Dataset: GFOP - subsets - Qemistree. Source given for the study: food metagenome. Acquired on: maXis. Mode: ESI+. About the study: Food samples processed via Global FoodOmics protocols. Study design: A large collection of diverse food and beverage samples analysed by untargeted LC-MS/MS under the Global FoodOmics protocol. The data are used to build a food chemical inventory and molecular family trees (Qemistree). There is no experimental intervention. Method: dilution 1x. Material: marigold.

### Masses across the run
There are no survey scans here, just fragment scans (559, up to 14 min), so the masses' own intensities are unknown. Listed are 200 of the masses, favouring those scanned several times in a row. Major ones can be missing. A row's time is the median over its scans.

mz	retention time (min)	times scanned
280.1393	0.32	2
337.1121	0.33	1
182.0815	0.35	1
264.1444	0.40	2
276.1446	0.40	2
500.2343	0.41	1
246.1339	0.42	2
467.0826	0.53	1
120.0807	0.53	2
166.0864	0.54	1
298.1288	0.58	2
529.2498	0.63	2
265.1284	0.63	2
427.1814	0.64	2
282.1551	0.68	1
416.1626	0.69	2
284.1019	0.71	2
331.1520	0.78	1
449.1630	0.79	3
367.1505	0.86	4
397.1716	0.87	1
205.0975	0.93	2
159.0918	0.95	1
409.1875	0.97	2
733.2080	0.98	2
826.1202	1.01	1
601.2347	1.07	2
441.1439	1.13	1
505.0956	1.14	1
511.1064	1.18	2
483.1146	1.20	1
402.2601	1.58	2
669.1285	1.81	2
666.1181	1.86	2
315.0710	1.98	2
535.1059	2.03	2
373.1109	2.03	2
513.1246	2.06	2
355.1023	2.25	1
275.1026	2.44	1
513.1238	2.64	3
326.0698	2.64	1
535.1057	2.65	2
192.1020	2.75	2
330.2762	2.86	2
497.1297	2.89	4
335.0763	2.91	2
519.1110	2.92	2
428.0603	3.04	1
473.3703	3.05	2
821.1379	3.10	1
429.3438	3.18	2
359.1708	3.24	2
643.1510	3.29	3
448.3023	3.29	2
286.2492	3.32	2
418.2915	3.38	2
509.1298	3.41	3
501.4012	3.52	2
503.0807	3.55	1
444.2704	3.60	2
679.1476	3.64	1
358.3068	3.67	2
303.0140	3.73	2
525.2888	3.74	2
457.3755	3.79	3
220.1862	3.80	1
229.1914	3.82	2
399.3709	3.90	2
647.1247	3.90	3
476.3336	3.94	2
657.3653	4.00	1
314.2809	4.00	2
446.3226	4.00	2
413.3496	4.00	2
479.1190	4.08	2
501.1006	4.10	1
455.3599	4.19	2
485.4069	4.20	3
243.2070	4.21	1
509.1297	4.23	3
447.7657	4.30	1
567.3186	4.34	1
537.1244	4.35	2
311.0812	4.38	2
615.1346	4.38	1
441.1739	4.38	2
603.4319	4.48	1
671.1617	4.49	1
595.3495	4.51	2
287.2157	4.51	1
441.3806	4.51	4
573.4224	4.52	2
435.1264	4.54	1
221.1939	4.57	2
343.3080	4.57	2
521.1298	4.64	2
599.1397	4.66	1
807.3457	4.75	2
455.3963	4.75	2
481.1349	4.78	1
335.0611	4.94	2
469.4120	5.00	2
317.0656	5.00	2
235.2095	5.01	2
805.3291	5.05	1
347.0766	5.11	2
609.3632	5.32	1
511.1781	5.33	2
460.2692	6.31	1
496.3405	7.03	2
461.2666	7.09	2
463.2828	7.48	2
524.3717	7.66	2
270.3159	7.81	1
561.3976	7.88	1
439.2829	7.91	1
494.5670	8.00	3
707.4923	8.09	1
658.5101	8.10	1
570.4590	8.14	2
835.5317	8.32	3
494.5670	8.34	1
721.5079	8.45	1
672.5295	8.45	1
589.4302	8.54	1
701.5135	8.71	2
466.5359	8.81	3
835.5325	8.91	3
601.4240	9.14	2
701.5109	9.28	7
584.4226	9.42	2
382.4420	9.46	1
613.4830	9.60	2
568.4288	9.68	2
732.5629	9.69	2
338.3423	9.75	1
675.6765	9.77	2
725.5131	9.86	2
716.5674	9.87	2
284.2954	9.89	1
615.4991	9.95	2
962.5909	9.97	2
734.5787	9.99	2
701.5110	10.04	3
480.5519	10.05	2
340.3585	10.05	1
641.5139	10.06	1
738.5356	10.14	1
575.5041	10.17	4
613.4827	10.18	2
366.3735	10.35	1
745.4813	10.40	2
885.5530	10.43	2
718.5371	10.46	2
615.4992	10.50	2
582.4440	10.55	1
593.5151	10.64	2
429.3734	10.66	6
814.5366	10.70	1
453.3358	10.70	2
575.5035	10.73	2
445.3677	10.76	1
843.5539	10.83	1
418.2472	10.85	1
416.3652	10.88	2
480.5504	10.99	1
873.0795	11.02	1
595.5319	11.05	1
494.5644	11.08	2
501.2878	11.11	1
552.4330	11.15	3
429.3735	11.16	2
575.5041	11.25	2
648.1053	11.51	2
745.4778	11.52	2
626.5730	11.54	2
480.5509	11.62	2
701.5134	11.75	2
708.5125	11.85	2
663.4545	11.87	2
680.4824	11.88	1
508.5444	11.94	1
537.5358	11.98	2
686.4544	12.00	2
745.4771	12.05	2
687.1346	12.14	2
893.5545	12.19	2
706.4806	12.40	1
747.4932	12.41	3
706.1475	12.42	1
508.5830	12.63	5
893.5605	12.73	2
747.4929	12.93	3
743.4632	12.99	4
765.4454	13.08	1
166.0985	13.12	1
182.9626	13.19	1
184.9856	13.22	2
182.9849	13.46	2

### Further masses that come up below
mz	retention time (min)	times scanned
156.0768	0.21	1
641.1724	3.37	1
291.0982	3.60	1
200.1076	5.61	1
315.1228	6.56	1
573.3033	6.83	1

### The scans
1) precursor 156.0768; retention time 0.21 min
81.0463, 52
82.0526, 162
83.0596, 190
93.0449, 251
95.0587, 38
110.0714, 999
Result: histidine, C6H9N3O2, [M+H]+, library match (level 2). SMILES NC(Cc1cnc[nH]1)C(=O)O.
Peaks: m/z 83.0596 C4H7N2+ (*Cc1cnc[nH]1) | m/z 93.0449 C5H5N2+ loss of CH5NO2 | m/z 110.0714 C5H8N3+ histidine immonium

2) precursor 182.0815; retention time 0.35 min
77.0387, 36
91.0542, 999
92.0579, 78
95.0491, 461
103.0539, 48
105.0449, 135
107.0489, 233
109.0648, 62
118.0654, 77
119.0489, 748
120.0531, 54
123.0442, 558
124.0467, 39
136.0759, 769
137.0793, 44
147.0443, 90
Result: [M+H]+ of Tyrosine (C9H11NO3); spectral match. NC(Cc1ccc(O)cc1)C(=O)O.
Peaks: m/z 77.0387 C6H5+ phenyl | m/z 91.0542 C7H7+ benzyl/tropylium | m/z 95.0491 C6H7O+ (*c1ccc(O)cc1) | m/z 103.0539 C8H7+ loss of CH5NO3 | m/z 107.0489 C7H7O+ hydroxybenzyl | m/z 109.0648 C7H9O+ (*Cc1ccc(O)cc1) | m/z 118.0654 C8H8N+ loss of CH2O2 + H2O | m/z 119.0489 C8H7O+ loss of CH5NO2 | m/z 123.0442 C7H7O2+ loss of C2H5NO | m/z 136.0759 C8H10NO+ tyrosine immonium | m/z 147.0443 C9H7O2+ loss of H2O + NH3

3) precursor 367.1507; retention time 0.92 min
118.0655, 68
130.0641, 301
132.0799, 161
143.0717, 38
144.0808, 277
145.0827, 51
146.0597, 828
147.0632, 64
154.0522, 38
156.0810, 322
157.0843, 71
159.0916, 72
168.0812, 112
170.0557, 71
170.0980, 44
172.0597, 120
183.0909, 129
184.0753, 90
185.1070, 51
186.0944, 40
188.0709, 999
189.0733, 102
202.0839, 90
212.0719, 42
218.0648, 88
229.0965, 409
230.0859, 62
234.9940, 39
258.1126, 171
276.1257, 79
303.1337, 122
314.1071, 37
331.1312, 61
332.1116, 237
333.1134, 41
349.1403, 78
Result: Level 3: C17H22N2O7 | [M+H]+ | 1-beta-D-Glucopyranosyl-L-tryptophan or isomer | NC(Cc1cn(C2OC(CO)C(O)C(O)C2O)c2ccccc12)C(=O)O.
Peaks: m/z 118.0655 C8H8N+ | m/z 130.0641 C9H8N+ | m/z 132.0799 C9H10N+ | m/z 144.0808 C10H10N+ | m/z 146.0597 C9H8NO+ | m/z 156.0810 C11H10N+ | m/z 159.0916 C10H11N2+ | m/z 168.0812 C12H10N+ | m/z 172.0597 C7H10NO4+ | m/z 183.0909 C12H11N2+ | m/z 184.0753 C12H10NO+ | m/z 188.0709 C11H10NO2+ | m/z 218.0648 C8H12NO6+ | m/z 229.0965 C13H13N2O2+ | m/z 258.1126 C15H16NO3+ | m/z 303.1337 C16H19N2O4+ loss of CH2O2 + H2O | m/z 332.1116 C17H18NO6+ loss of H2O + NH3

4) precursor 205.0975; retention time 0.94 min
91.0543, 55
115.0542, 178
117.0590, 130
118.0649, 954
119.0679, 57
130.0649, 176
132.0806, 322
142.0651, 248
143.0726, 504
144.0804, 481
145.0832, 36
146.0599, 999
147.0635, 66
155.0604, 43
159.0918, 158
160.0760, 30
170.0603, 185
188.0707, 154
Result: [M+H]+ of Tryptophan (C11H12N2O2); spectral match. NC(Cc1c[nH]c2ccccc12)C(=O)O.
Peaks: m/z 91.0543 C7H7+ | m/z 115.0542 C9H7+ loss of C2H6N2O2 | m/z 118.0649 C8H8N+ (*c1c[nH]c2ccccc12) | m/z 130.0649 C9H8N+ indolylmethyl (quinolinium) | m/z 132.0806 C9H10N+ (*Cc1c[nH]c2ccccc12) | m/z 142.0651 C10H8N+ loss of CH5NO2 | m/z 143.0726 C10H9N+• | m/z 144.0804 C10H10N+ loss of CH3NO2 | m/z 146.0599 C9H8NO+ loss of C2H5NO | m/z 159.0918 C10H11N2+ tryptophan immonium | m/z 170.0603 C11H8NO+ loss of H2O + NH3 | m/z 188.0707 C11H10NO2+ loss of NH3

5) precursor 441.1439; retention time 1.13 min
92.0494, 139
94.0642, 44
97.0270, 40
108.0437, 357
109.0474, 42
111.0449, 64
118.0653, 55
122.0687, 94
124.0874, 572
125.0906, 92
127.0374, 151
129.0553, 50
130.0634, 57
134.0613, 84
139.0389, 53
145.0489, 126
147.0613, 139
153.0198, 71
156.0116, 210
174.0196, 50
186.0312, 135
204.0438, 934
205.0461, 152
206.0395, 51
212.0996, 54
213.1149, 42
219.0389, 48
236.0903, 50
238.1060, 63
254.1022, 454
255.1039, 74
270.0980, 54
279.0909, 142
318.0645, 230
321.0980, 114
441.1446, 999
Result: [M+H]+ of C18H24N4O7S, probably Cc1cc(C)nc(NS(=O)(=O)c2ccc(NC3OC(CO)C(O)C(O)C3O)cc2)n1. Class: Benzene and substituted derivatives.
Peaks: m/z 92.0494 C6H6N+ | m/z 94.0642 C6H8N+ | m/z 108.0437 C6H6NO+ | m/z 111.0449 C6H7O2+ | m/z 118.0653 C8H8N+ | m/z 124.0874 C6H10N3+ (*Nc1nc(C)cc(C)n1) | m/z 127.0374 C4H5N3O2+• | m/z 129.0553 C6H9O3+ | m/z 139.0389 C7H7O3+ | m/z 145.0489 C6H9O4+ | m/z 156.0116 C6H6NO2S+ | m/z 254.1022 C12H16NO5+ (*c1ccc(NC2OC(CO)C(O)C(O)C2O)cc1) | m/z 270.0980 C12H16NO6+ | m/z 279.0909 C12H15N4O2S+ (*Nc1ccc(S(=O)(=O)Nc2nc(C)cc(C)n2)cc1) | m/z 318.0645 C12H16NO7S+ (*S(=O)(=O)c1ccc(NC2OC(CO)C(O)C(O)C2O)cc1) | m/z 321.0980 C17H13N4O3+ | m/z 441.1446 C18H25N4O7S+ (precursor)
Possible structures for C18H24N4O7S [M+H]+ (probability): 0.74 Cc1cc(C)nc(NS(=O)(=O)c2ccc(NC3OC(CO)C(O)C(O)C3O)cc2)n1 | 0.26 not listed

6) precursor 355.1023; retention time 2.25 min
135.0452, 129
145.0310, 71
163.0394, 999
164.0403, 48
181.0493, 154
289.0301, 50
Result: [M+H]+ of C16H18O9, probably Chlorogenic Acid, O=C(C=Cc1ccc(O)c(O)c1)OC1CC(O)(C(=O)O)CC(O)C1O.
Peaks: m/z 163.0394 C9H7O3+ caffeoyl acylium | m/z 181.0493 C9H9O4+ (*OC(=O)C=Cc1ccc(O)c(O)c1)
Possible structures for C16H18O9 [M+H]+ (probability): 0.85 Chlorogenic Acid, O=C(C=Cc1ccc(O)c(O)c1)OC1CC(O)(C(=O)O)CC(O)C1O | 0.04 Cryptochlorogenic acid, O=C(C=Cc1ccc(O)c(O)c1)OC1C(O)CC(O)(C(=O)O)CC1O | 0.11 not listed

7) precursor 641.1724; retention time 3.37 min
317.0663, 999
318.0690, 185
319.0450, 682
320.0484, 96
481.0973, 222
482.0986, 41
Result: Likely Isorhamnetin-3,7-di-O-glucoside, COc1cc(-c2oc3cc(OC4OC(CO)C(O)C(O)C4O)cc(O)c3c(=O)c2OC2OC(CO)C(O)C(O)C2O)ccc1O or a close isomer (C28H32O17, [M+H]+).
Peaks: m/z 317.0663 C16H13O7+ | m/z 319.0450 C15H11O8+ | m/z 481.0973 C21H21O13+
Possible structures for C28H32O17 [M+H]+ (probability): 0.13 Isorhamnetin-3,7-di-O-glucoside, COc1cc(-c2oc3cc(OC4OC(CO)C(O)C(O)C4O)cc(O)c3c(=O)c2OC2OC(CO)C(O)C(O)C2O)ccc1O | 0.07 Isorhamnetin 3-gentiobioside, COc1cc(-c2oc3cc(O)cc(O)c3c(=O)c2OC2OC(COC3OC(CO)C(O)C(O)C3O)C(O)C(O)C2O)ccc1O | 0.05 COc1cc(-c2oc3cc(O)cc(O)c3c(=O)c2OC2OC(CO)C(O)C(O)C2O)ccc1OC1OC(CO)C(O)C(O)C1O | 0.75 not listed

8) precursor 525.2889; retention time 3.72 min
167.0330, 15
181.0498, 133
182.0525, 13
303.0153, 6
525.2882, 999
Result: [M+Na]+ of C22H46O12, probably undecaethylene glycol, OCCOCCOCCOCCOCCOCCOCCOCCOCCOCCOCCO. Another ion of the same compound would help confirm this.
Peaks: m/z 167.0330 C8H7O4+ | m/z 181.0498 C9H9O4+ | m/z 525.2882 C22H46NaO12+ (precursor)

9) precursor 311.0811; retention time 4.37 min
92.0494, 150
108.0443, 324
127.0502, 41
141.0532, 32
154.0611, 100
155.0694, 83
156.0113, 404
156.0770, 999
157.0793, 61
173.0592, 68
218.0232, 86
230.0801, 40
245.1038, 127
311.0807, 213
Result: [M+H]+ of C12H14N4O4S, probably Sulfadimethoxine, COc1cc(NS(=O)(=O)c2ccc(N)cc2)nc(OC)n1.
Peaks: m/z 92.0494 C6H6N+ (*c1ccc(N)cc1) | m/z 108.0443 C6H6NO+ | m/z 127.0502 C5H7N2O2+ | m/z 154.0611 C6H8N3O2+ (*Nc1cc(OC)nc(OC)n1) | m/z 155.0694 C8H11O3+ | m/z 156.0113 C6H6NO2S+ (*S(=O)(=O)c1ccc(N)cc1) | m/z 156.0770 C6H10N3O2+ (*Nc1cc(OC)nc(OC)n1) | m/z 218.0232 C6H8N3O4S+ (*S(=O)(=O)Nc1cc(OC)nc(OC)n1) | m/z 245.1038 C12H13N4O2+ loss of H2O2S | m/z 311.0807 C12H15N4O4S+ (precursor)
Possible structures for C12H14N4O4S [M+H]+ (probability): 0.79 Sulfadimethoxine, COc1cc(NS(=O)(=O)c2ccc(N)cc2)nc(OC)n1 | 0.09 sulphamoprine, COc1cc(OC)nc(NS(=O)(=O)c2ccc(N)cc2)n1 | 0.05 Sulfadoxine, COc1ncnc(NS(=O)(=O)c2ccc(N)cc2)c1OC | 0.07 not listed

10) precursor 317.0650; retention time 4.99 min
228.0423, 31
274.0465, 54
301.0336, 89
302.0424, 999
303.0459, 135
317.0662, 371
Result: Level 2: 3-O-methylquercetin | C16H12O7 | [M+H]+ | COc1c(-c2ccc(O)c(O)c2)oc2cc(O)cc(O)c2c1=O The isomer 6-Methoxyluteolin (COc1c(O)cc2oc(-c3ccc(O)c(O)c3)cc(=O)c2c1O) fits about as well.
Peaks: m/z 301.0336 C15H9O7+ loss of CH4 | m/z 302.0424 C15H10O7+• | m/z 317.0662 C16H13O7+ (precursor)

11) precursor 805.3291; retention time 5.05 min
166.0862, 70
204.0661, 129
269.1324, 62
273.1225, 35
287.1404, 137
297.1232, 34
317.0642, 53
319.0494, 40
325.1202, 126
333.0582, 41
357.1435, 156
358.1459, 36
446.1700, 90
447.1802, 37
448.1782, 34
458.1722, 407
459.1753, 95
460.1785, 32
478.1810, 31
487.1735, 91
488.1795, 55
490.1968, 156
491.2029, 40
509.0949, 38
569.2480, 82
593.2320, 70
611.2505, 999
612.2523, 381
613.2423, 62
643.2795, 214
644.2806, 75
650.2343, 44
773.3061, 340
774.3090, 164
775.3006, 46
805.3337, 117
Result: Tentatively Ep-PxB-5, C=CC1=C(C)C(=Cc2[nH]c(C3c4[nH]c(Cc5[nH]c(C=O)c(C)c5CCOC5OC(CO)C(O)C(O)C5O)c(C)c4C(=O)C3C(=O)OC)c(CCC(=O)O)c2C)NC1=O or a related isomer (C41H48N4O13, [M+H]+).
Peaks: m/z 166.0862 C9H12NO2+ | m/z 204.0661 C11H10NO3+ | m/z 269.1324 C21H17+ | m/z 325.1202 C21H15N3O+• | m/z 357.1435 C19H21N2O5+ | m/z 446.1700 C25H24N3O5+ | m/z 490.1968 C27H28N3O6+ | m/z 569.2480 C30H37N2O9+ | m/z 611.2505 C34H35N4O7+ | m/z 613.2423 C36H37O9+ | m/z 643.2795 C40H39N2O6+ | m/z 650.2343 C33H36N3O11+ | m/z 805.3337 C41H49N4O13+ (precursor)

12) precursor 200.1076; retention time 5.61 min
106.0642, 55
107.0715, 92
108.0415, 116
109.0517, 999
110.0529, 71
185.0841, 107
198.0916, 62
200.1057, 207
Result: Tentatively 3-(4-methylanilino)phenol, Cc1ccc(Nc2cccc(O)c2)cc1 or a related isomer (C13H13NO, [M+H]+).
Peaks: m/z 106.0642 C7H8N+ loss of C6H6O | m/z 109.0517 C6H7NO+• | m/z 185.0841 C12H11NO+• | m/z 200.1057 C13H14NO+ (precursor)

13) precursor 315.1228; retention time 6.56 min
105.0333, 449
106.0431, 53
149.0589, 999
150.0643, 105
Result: Likely Diethylene glycol dibenzoate, O=C(OCCOCCOC(=O)c1ccccc1)c1ccccc1 or a close isomer (C18H18O5, [M+H]+).
Peaks: m/z 105.0333 C7H5O+ | m/z 149.0589 C9H9O2+
Possible structures for C18H18O5 [M+H]+ (probability): 0.42 Diethylene glycol dibenzoate, O=C(OCCOCCOC(=O)c1ccccc1)c1ccccc1 | 0.58 not listed

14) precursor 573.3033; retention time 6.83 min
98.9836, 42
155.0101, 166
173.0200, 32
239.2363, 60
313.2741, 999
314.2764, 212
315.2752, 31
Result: Probably LPI 16:0, C25H49O12P, as [M+H]+.
Peaks: m/z 98.9836 H4O4P+ | m/z 155.0101 C3H8O5P+ | m/z 239.2363 C16H31O+ | m/z 313.2741 C19H37O3+

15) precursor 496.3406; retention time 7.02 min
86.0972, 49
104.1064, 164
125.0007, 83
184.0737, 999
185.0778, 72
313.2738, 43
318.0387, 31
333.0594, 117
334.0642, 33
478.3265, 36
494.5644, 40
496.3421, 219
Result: lysophosphatidylcholine; LPC 16:0; C24H50NO7P; [M+H]+. The spectrum gives chain length, not branching or attachment site.
Peaks: m/z 86.0972 C5H12N+ | m/z 104.1064 C5H14NO+ | m/z 125.0007 C2H6O4P+ | m/z 184.0737 C5H15NO4P+ | m/z 313.2738 C19H37O3+ | m/z 496.3421 C24H51NO7P+ (precursor)

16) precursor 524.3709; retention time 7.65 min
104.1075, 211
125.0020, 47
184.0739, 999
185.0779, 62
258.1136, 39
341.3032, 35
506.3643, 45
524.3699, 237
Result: Level 3: LPC 18:0 | C26H54NO7P | [M+H]+. Branching and the place of the chain on the backbone are not determined.
Peaks: m/z 104.1075 C5H14NO+ | m/z 184.0739 C5H15NO4P+ | m/z 524.3699 C26H55NO7P+ (precursor)

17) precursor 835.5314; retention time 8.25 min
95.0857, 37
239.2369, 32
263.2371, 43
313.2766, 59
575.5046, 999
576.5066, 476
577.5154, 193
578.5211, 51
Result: Tentatively the lipid PI 34:2 (C43H79O13P, [M+H]+).
Peaks: m/z 263.2371 C18H31O+ | m/z 575.5046 C37H67O4+

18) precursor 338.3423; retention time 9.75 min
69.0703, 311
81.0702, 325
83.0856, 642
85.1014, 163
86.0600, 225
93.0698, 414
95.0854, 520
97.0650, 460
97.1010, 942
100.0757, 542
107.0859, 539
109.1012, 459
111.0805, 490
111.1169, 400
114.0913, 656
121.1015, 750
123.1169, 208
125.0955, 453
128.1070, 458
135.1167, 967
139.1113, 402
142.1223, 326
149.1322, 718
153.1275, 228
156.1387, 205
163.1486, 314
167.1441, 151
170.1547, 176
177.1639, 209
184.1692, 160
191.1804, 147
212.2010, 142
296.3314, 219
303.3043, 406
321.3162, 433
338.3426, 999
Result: [M+H]+ of FA 22:1 amide, C22H43NO; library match, given at the level the spectrum supports.
Peaks: m/z 69.0703 C5H9+ | m/z 81.0702 C6H9+ | m/z 83.0856 C6H11+ | m/z 85.1014 C6H13+ | m/z 86.0600 C4H8NO+ | m/z 93.0698 C7H9+ | m/z 95.0854 C7H11+ | m/z 97.0650 C6H9O+ | m/z 97.1010 C7H13+ | m/z 100.0757 C5H10NO+ | m/z 107.0859 C8H11+ | m/z 109.1012 C8H13+ | m/z 111.0805 C7H11O+ | m/z 111.1169 C8H15+ | m/z 114.0913 C6H12NO+ | m/z 121.1015 C9H13+ | m/z 123.1169 C9H15+ | m/z 125.0955 C8H13O+ | m/z 128.1070 C7H14NO+ | m/z 135.1167 C10H15+ | m/z 139.1113 C9H15O+ | m/z 142.1223 C8H16NO+ | m/z 149.1322 C11H17+ | m/z 153.1275 C10H17O+ | m/z 156.1387 C9H18NO+ | m/z 163.1486 C12H19+ | m/z 170.1547 C10H20NO+ | m/z 177.1639 C13H21+ | m/z 184.1692 C11H22NO+ | m/z 212.2010 C13H26NO+ | m/z 303.3043 C22H39+ loss of H2O + NH3 | m/z 338.3426 C22H44NO+ (precursor)

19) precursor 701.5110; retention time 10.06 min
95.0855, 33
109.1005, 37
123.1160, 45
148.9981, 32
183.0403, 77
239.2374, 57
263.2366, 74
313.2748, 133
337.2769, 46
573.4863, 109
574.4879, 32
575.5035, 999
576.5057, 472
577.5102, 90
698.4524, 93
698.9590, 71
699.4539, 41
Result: Tentatively 1-palmitoyl-2-linoleoyl-glycero-3-phosphoethanol, CCCCCC=CCC=CCCCCCCCC(=O)OC(COC(=O)CCCCCCCCCCCCCCC)COP(=O)(O)OCC or a related isomer (C39H73O8P, [M+H]+). Class: Glycerophospholipids.
Peaks: m/z 123.1160 C9H15+ | m/z 239.2374 C16H31O+ | m/z 263.2366 C18H31O+ | m/z 573.4863 C37H65O4+ | m/z 575.5035 C37H67O4+

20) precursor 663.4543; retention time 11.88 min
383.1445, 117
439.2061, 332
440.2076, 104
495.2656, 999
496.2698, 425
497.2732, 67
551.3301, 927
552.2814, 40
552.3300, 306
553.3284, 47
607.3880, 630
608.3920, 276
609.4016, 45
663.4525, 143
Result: [M+H]+ of Tris(2,4-di-tert-butylphenyl)phosphate (C42H63O4P); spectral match. CC(C)(C)c1ccc(OP(=O)(Oc2ccc(C(C)(C)C)cc2C(C)(C)C)Oc2ccc(C(C)(C)C)cc2C(C)(C)C)c(C(C)(C)C)c1.
Peaks: m/z 495.2656 C30H40O4P+ | m/z 663.4525 C42H64O4P+ (precursor)

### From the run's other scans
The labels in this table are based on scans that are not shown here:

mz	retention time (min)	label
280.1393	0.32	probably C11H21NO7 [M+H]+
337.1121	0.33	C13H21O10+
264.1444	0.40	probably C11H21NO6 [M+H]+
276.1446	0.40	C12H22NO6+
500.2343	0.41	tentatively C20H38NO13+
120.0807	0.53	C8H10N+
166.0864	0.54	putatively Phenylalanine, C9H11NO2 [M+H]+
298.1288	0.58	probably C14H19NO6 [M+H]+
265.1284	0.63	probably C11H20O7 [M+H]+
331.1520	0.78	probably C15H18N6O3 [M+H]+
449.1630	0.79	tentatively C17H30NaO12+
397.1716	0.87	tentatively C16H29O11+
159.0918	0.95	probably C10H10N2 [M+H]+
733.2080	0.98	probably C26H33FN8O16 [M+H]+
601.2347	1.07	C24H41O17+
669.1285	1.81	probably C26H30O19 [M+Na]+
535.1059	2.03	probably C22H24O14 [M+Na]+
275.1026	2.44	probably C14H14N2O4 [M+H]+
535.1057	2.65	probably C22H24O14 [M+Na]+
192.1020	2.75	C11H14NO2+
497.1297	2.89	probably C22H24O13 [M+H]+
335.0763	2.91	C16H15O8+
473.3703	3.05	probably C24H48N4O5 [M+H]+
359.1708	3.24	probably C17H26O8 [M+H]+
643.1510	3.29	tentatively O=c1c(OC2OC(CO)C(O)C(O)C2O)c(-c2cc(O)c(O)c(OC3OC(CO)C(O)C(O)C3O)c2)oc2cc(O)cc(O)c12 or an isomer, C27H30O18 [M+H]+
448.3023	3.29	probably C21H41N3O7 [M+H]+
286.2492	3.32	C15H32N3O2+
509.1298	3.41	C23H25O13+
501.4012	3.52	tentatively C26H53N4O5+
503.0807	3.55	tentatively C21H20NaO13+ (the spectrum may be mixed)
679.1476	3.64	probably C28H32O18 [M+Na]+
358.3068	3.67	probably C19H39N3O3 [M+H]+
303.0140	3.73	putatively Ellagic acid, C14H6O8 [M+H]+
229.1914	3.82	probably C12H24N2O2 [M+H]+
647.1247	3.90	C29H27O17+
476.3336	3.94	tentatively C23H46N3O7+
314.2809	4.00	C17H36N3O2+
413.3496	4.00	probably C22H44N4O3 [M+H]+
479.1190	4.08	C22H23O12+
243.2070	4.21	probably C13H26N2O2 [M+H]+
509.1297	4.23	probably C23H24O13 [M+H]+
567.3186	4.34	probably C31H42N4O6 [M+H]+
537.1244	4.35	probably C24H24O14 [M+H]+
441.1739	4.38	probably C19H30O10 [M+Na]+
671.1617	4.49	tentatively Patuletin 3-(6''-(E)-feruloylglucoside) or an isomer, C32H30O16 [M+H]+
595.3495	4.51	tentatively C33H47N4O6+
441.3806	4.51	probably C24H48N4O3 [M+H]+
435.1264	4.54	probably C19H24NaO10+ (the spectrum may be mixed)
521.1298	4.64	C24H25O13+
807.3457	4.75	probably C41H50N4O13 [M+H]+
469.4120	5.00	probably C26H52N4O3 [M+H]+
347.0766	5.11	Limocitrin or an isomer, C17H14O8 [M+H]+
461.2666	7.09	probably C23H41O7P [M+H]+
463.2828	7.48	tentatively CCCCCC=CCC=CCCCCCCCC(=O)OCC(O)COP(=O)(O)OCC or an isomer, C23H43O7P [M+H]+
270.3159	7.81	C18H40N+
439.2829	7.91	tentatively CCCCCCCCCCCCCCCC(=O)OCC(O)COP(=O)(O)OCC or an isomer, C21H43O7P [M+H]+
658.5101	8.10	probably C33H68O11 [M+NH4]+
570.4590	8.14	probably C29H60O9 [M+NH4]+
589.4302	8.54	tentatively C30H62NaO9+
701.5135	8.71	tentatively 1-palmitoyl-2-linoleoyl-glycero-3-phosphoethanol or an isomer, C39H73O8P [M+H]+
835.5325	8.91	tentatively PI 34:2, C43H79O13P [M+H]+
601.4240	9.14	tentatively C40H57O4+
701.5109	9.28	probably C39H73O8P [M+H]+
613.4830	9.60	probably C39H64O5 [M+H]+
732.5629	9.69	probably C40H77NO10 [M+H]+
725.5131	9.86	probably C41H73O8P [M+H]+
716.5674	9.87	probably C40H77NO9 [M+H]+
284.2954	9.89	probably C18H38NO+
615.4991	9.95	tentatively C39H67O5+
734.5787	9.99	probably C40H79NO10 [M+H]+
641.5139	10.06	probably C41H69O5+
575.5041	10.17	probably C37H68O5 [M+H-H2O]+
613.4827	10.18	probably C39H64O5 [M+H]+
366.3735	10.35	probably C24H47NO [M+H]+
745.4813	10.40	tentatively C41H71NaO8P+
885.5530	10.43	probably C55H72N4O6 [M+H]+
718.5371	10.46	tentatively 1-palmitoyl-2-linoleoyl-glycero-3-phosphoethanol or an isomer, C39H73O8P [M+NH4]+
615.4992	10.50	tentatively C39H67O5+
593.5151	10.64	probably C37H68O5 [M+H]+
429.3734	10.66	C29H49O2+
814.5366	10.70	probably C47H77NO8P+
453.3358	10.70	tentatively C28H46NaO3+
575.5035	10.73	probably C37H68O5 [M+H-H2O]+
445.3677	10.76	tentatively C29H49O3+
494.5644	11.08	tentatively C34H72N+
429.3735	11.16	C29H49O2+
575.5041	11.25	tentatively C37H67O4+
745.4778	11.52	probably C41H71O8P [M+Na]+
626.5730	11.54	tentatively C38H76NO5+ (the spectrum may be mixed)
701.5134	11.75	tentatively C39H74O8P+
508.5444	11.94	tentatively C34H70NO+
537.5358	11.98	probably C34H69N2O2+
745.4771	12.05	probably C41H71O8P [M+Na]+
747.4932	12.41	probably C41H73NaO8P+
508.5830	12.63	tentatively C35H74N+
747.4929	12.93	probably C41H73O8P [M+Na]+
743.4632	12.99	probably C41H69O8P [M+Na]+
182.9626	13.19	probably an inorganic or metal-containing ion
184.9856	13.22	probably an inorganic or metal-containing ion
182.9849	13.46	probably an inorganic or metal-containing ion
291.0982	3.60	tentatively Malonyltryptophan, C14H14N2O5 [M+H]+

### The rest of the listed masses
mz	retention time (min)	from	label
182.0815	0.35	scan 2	putatively Tyrosine, C9H11NO3 [M+H]+
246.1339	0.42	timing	probably [M+H-H2O]+ of the molecule that gives 264.1444 (C11H21NO6)
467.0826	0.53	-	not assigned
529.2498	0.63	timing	probably [2M+H]+ of the molecule that gives 265.1284 (C11H20O7)
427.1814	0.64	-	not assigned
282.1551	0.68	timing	probably [M+NH4]+ of the molecule that gives 265.1284 (C11H20O7)
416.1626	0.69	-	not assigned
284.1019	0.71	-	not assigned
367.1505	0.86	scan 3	tentatively 1-beta-D-Glucopyranosyl-L-tryptophan or an isomer, C17H22N2O7 [M+H]+
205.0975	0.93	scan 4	putatively Tryptophan, C11H12N2O2 [M+H]+
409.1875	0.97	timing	probably [2M+H]+ of the molecule that gives 205.0975 (putatively Tryptophan)
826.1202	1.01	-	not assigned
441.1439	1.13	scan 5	likely Cc1cc(C)nc(NS(=O)(=O)c2ccc(NC3OC(CO)C(O)C(O)C3O)cc2)n1, C18H24N4O7S [M+H]+
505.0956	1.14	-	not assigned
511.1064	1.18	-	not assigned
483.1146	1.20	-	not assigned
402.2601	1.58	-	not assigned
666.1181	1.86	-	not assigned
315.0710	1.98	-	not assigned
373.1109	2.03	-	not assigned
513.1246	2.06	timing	probably [M+H]+ of the molecule that gives 535.1059 (C22H24O14)
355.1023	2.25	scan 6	likely Chlorogenic Acid, C16H18O9 [M+H]+
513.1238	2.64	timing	probably [M+H]+ of the molecule that gives 535.1057 (C22H24O14)
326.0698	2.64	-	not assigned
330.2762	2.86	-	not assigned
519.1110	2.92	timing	probably [M+Na]+ of the molecule that gives 497.1297 (C22H24O13)
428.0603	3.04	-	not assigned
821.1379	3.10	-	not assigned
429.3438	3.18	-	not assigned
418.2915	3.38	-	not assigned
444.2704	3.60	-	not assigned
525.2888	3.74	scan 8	likely undecaethylene glycol, C22H46O12 [M+Na]+, usually a lab contaminant
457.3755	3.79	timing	probably [2M+H]+ of the molecule that gives 229.1914 (C12H24N2O2)
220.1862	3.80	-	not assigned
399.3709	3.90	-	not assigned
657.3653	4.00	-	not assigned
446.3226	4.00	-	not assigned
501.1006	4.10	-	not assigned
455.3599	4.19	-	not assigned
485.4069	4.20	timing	probably [2M+H]+ of the molecule that gives 243.2070 (C13H26N2O2)
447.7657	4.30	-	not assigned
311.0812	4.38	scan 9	likely Sulfadimethoxine, C12H14N4O4S [M+H]+, often an added standard
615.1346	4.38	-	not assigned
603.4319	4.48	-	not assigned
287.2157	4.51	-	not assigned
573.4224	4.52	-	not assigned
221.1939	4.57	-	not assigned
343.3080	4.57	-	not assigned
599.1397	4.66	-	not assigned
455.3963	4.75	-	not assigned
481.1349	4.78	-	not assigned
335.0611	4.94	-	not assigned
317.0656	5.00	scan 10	putatively 3-O-methylquercetin or an isomer, C16H12O7 [M+H]+
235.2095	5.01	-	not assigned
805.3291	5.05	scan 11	tentatively Ep-PxB-5 or an isomer, C41H48N4O13 [M+H]+
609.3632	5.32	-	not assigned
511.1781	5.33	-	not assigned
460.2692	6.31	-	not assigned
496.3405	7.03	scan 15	LPC 16:0, C24H50NO7P [M+H]+
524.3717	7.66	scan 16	LPC 18:0, C26H54NO7P [M+H]+
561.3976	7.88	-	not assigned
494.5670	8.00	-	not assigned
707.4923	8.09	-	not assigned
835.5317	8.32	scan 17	tentatively PI 34:2, C43H79O13P [M+H]+
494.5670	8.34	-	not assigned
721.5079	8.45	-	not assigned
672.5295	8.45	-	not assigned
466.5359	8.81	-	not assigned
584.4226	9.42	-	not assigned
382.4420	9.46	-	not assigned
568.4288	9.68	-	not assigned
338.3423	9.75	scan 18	putatively FA 22:1 amide, C22H43NO [M+H]+, usually a lab contaminant
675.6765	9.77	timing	probably [2M+H]+ of the molecule that gives 338.3423 (putatively FA 22:1 amide), usually a lab contaminant
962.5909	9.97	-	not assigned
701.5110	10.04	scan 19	tentatively 1-palmitoyl-2-linoleoyl-glycero-3-phosphoethanol or an isomer, C39H73O8P [M+H]+
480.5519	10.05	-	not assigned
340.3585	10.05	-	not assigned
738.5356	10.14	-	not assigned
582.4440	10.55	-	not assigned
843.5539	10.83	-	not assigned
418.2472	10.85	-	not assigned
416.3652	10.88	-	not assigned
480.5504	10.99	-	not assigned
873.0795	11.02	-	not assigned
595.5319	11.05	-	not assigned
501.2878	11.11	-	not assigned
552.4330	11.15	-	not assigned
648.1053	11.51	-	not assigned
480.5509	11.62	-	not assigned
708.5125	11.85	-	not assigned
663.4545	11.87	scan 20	putatively Tris(2,4-di-tert-butylphenyl)phosphate, C42H63O4P [M+H]+, usually a lab contaminant
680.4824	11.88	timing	probably [M+NH4]+ of the molecule that gives 663.4545 (putatively Tris(2,4-di-tert-butylphenyl)phosphate), usually a lab contaminant
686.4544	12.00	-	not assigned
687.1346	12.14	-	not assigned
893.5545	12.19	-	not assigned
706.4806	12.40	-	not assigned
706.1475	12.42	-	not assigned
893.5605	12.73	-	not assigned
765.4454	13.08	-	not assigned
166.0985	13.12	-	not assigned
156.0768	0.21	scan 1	putatively histidine, C6H9N3O2 [M+H]+
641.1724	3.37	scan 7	likely Isorhamnetin-3,7-di-O-glucoside or an isomer, C28H32O17 [M+H]+
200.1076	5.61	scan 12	tentatively 3-(4-methylanilino)phenol or an isomer, C13H13NO [M+H]+
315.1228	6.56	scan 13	likely Diethylene glycol dibenzoate or an isomer, C18H18O5 [M+H]+, usually a lab contaminant
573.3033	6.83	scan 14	likely LPI 16:0, C25H49O12P [M+H]+

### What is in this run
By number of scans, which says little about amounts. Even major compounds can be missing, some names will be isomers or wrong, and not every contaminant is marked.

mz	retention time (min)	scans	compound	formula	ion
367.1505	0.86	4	tentatively 1-beta-D-Glucopyranosyl-L-tryptophan or an isomer	C17H22N2O7	[M+H]+
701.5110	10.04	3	tentatively 1-palmitoyl-2-linoleoyl-glycero-3-phosphoethanol or an isomer	C39H73O8P	[M+H]+
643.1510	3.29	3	tentatively O=c1c(OC2OC(CO)C(O)C(O)C2O)c(-c2cc(O)c(O)c(OC3OC(CO)C(O)C(O)C3O)c2)oc2cc(O)cc(O)c12 or an isomer	C27H30O18	[M+H]+
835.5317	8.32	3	tentatively PI 34:2	C43H79O13P	[M+H]+
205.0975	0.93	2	putatively Tryptophan	C11H12N2O2	[M+H]+
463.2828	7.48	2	tentatively CCCCCC=CCC=CCCCCCCCC(=O)OCC(O)COP(=O)(O)OCC or an isomer	C23H43O7P	[M+H]+
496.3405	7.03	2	LPC 16:0	C24H50NO7P	[M+H]+
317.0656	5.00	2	putatively 3-O-methylquercetin or an isomer	C16H12O7	[M+H]+
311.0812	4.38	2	likely Sulfadimethoxine, often an added standard	C12H14N4O4S	[M+H]+
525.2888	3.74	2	likely undecaethylene glycol, usually a lab contaminant	C22H46O12	[M+Na]+
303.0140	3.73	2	putatively Ellagic acid	C14H6O8	[M+H]+
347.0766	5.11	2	Limocitrin or an isomer	C17H14O8	[M+H]+
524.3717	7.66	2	LPC 18:0	C26H54NO7P	[M+H]+
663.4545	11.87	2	putatively Tris(2,4-di-tert-butylphenyl)phosphate, usually a lab contaminant	C42H63O4P	[M+H]+
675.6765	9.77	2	putatively FA 22:1 amide, usually a lab contaminant	C22H43NO	probably [2M+H]+
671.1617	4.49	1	tentatively Patuletin 3-(6''-(E)-feruloylglucoside) or an isomer	C32H30O16	[M+H]+
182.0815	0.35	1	putatively Tyrosine	C9H11NO3	[M+H]+
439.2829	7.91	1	tentatively CCCCCCCCCCCCCCCC(=O)OCC(O)COP(=O)(O)OCC or an isomer	C21H43O7P	[M+H]+
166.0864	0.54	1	putatively Phenylalanine	C9H11NO2	[M+H]+
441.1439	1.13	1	likely Cc1cc(C)nc(NS(=O)(=O)c2ccc(NC3OC(CO)C(O)C(O)C3O)cc2)n1	C18H24N4O7S	[M+H]+
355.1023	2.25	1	likely Chlorogenic Acid	C16H18O9	[M+H]+
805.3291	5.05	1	tentatively Ep-PxB-5 or an isomer	C41H48N4O13	[M+H]+
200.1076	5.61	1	tentatively 3-(4-methylanilino)phenol or an isomer	C13H13NO	[M+H]+
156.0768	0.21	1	putatively histidine	C6H9N3O2	[M+H]+
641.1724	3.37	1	likely Isorhamnetin-3,7-di-O-glucoside or an isomer	C28H32O17	[M+H]+
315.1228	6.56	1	likely Diethylene glycol dibenzoate or an isomer, usually a lab contaminant	C18H18O5	[M+H]+
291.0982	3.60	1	tentatively Malonyltryptophan	C14H14N2O5	[M+H]+
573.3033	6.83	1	likely LPI 16:0	C25H49O12P	[M+H]+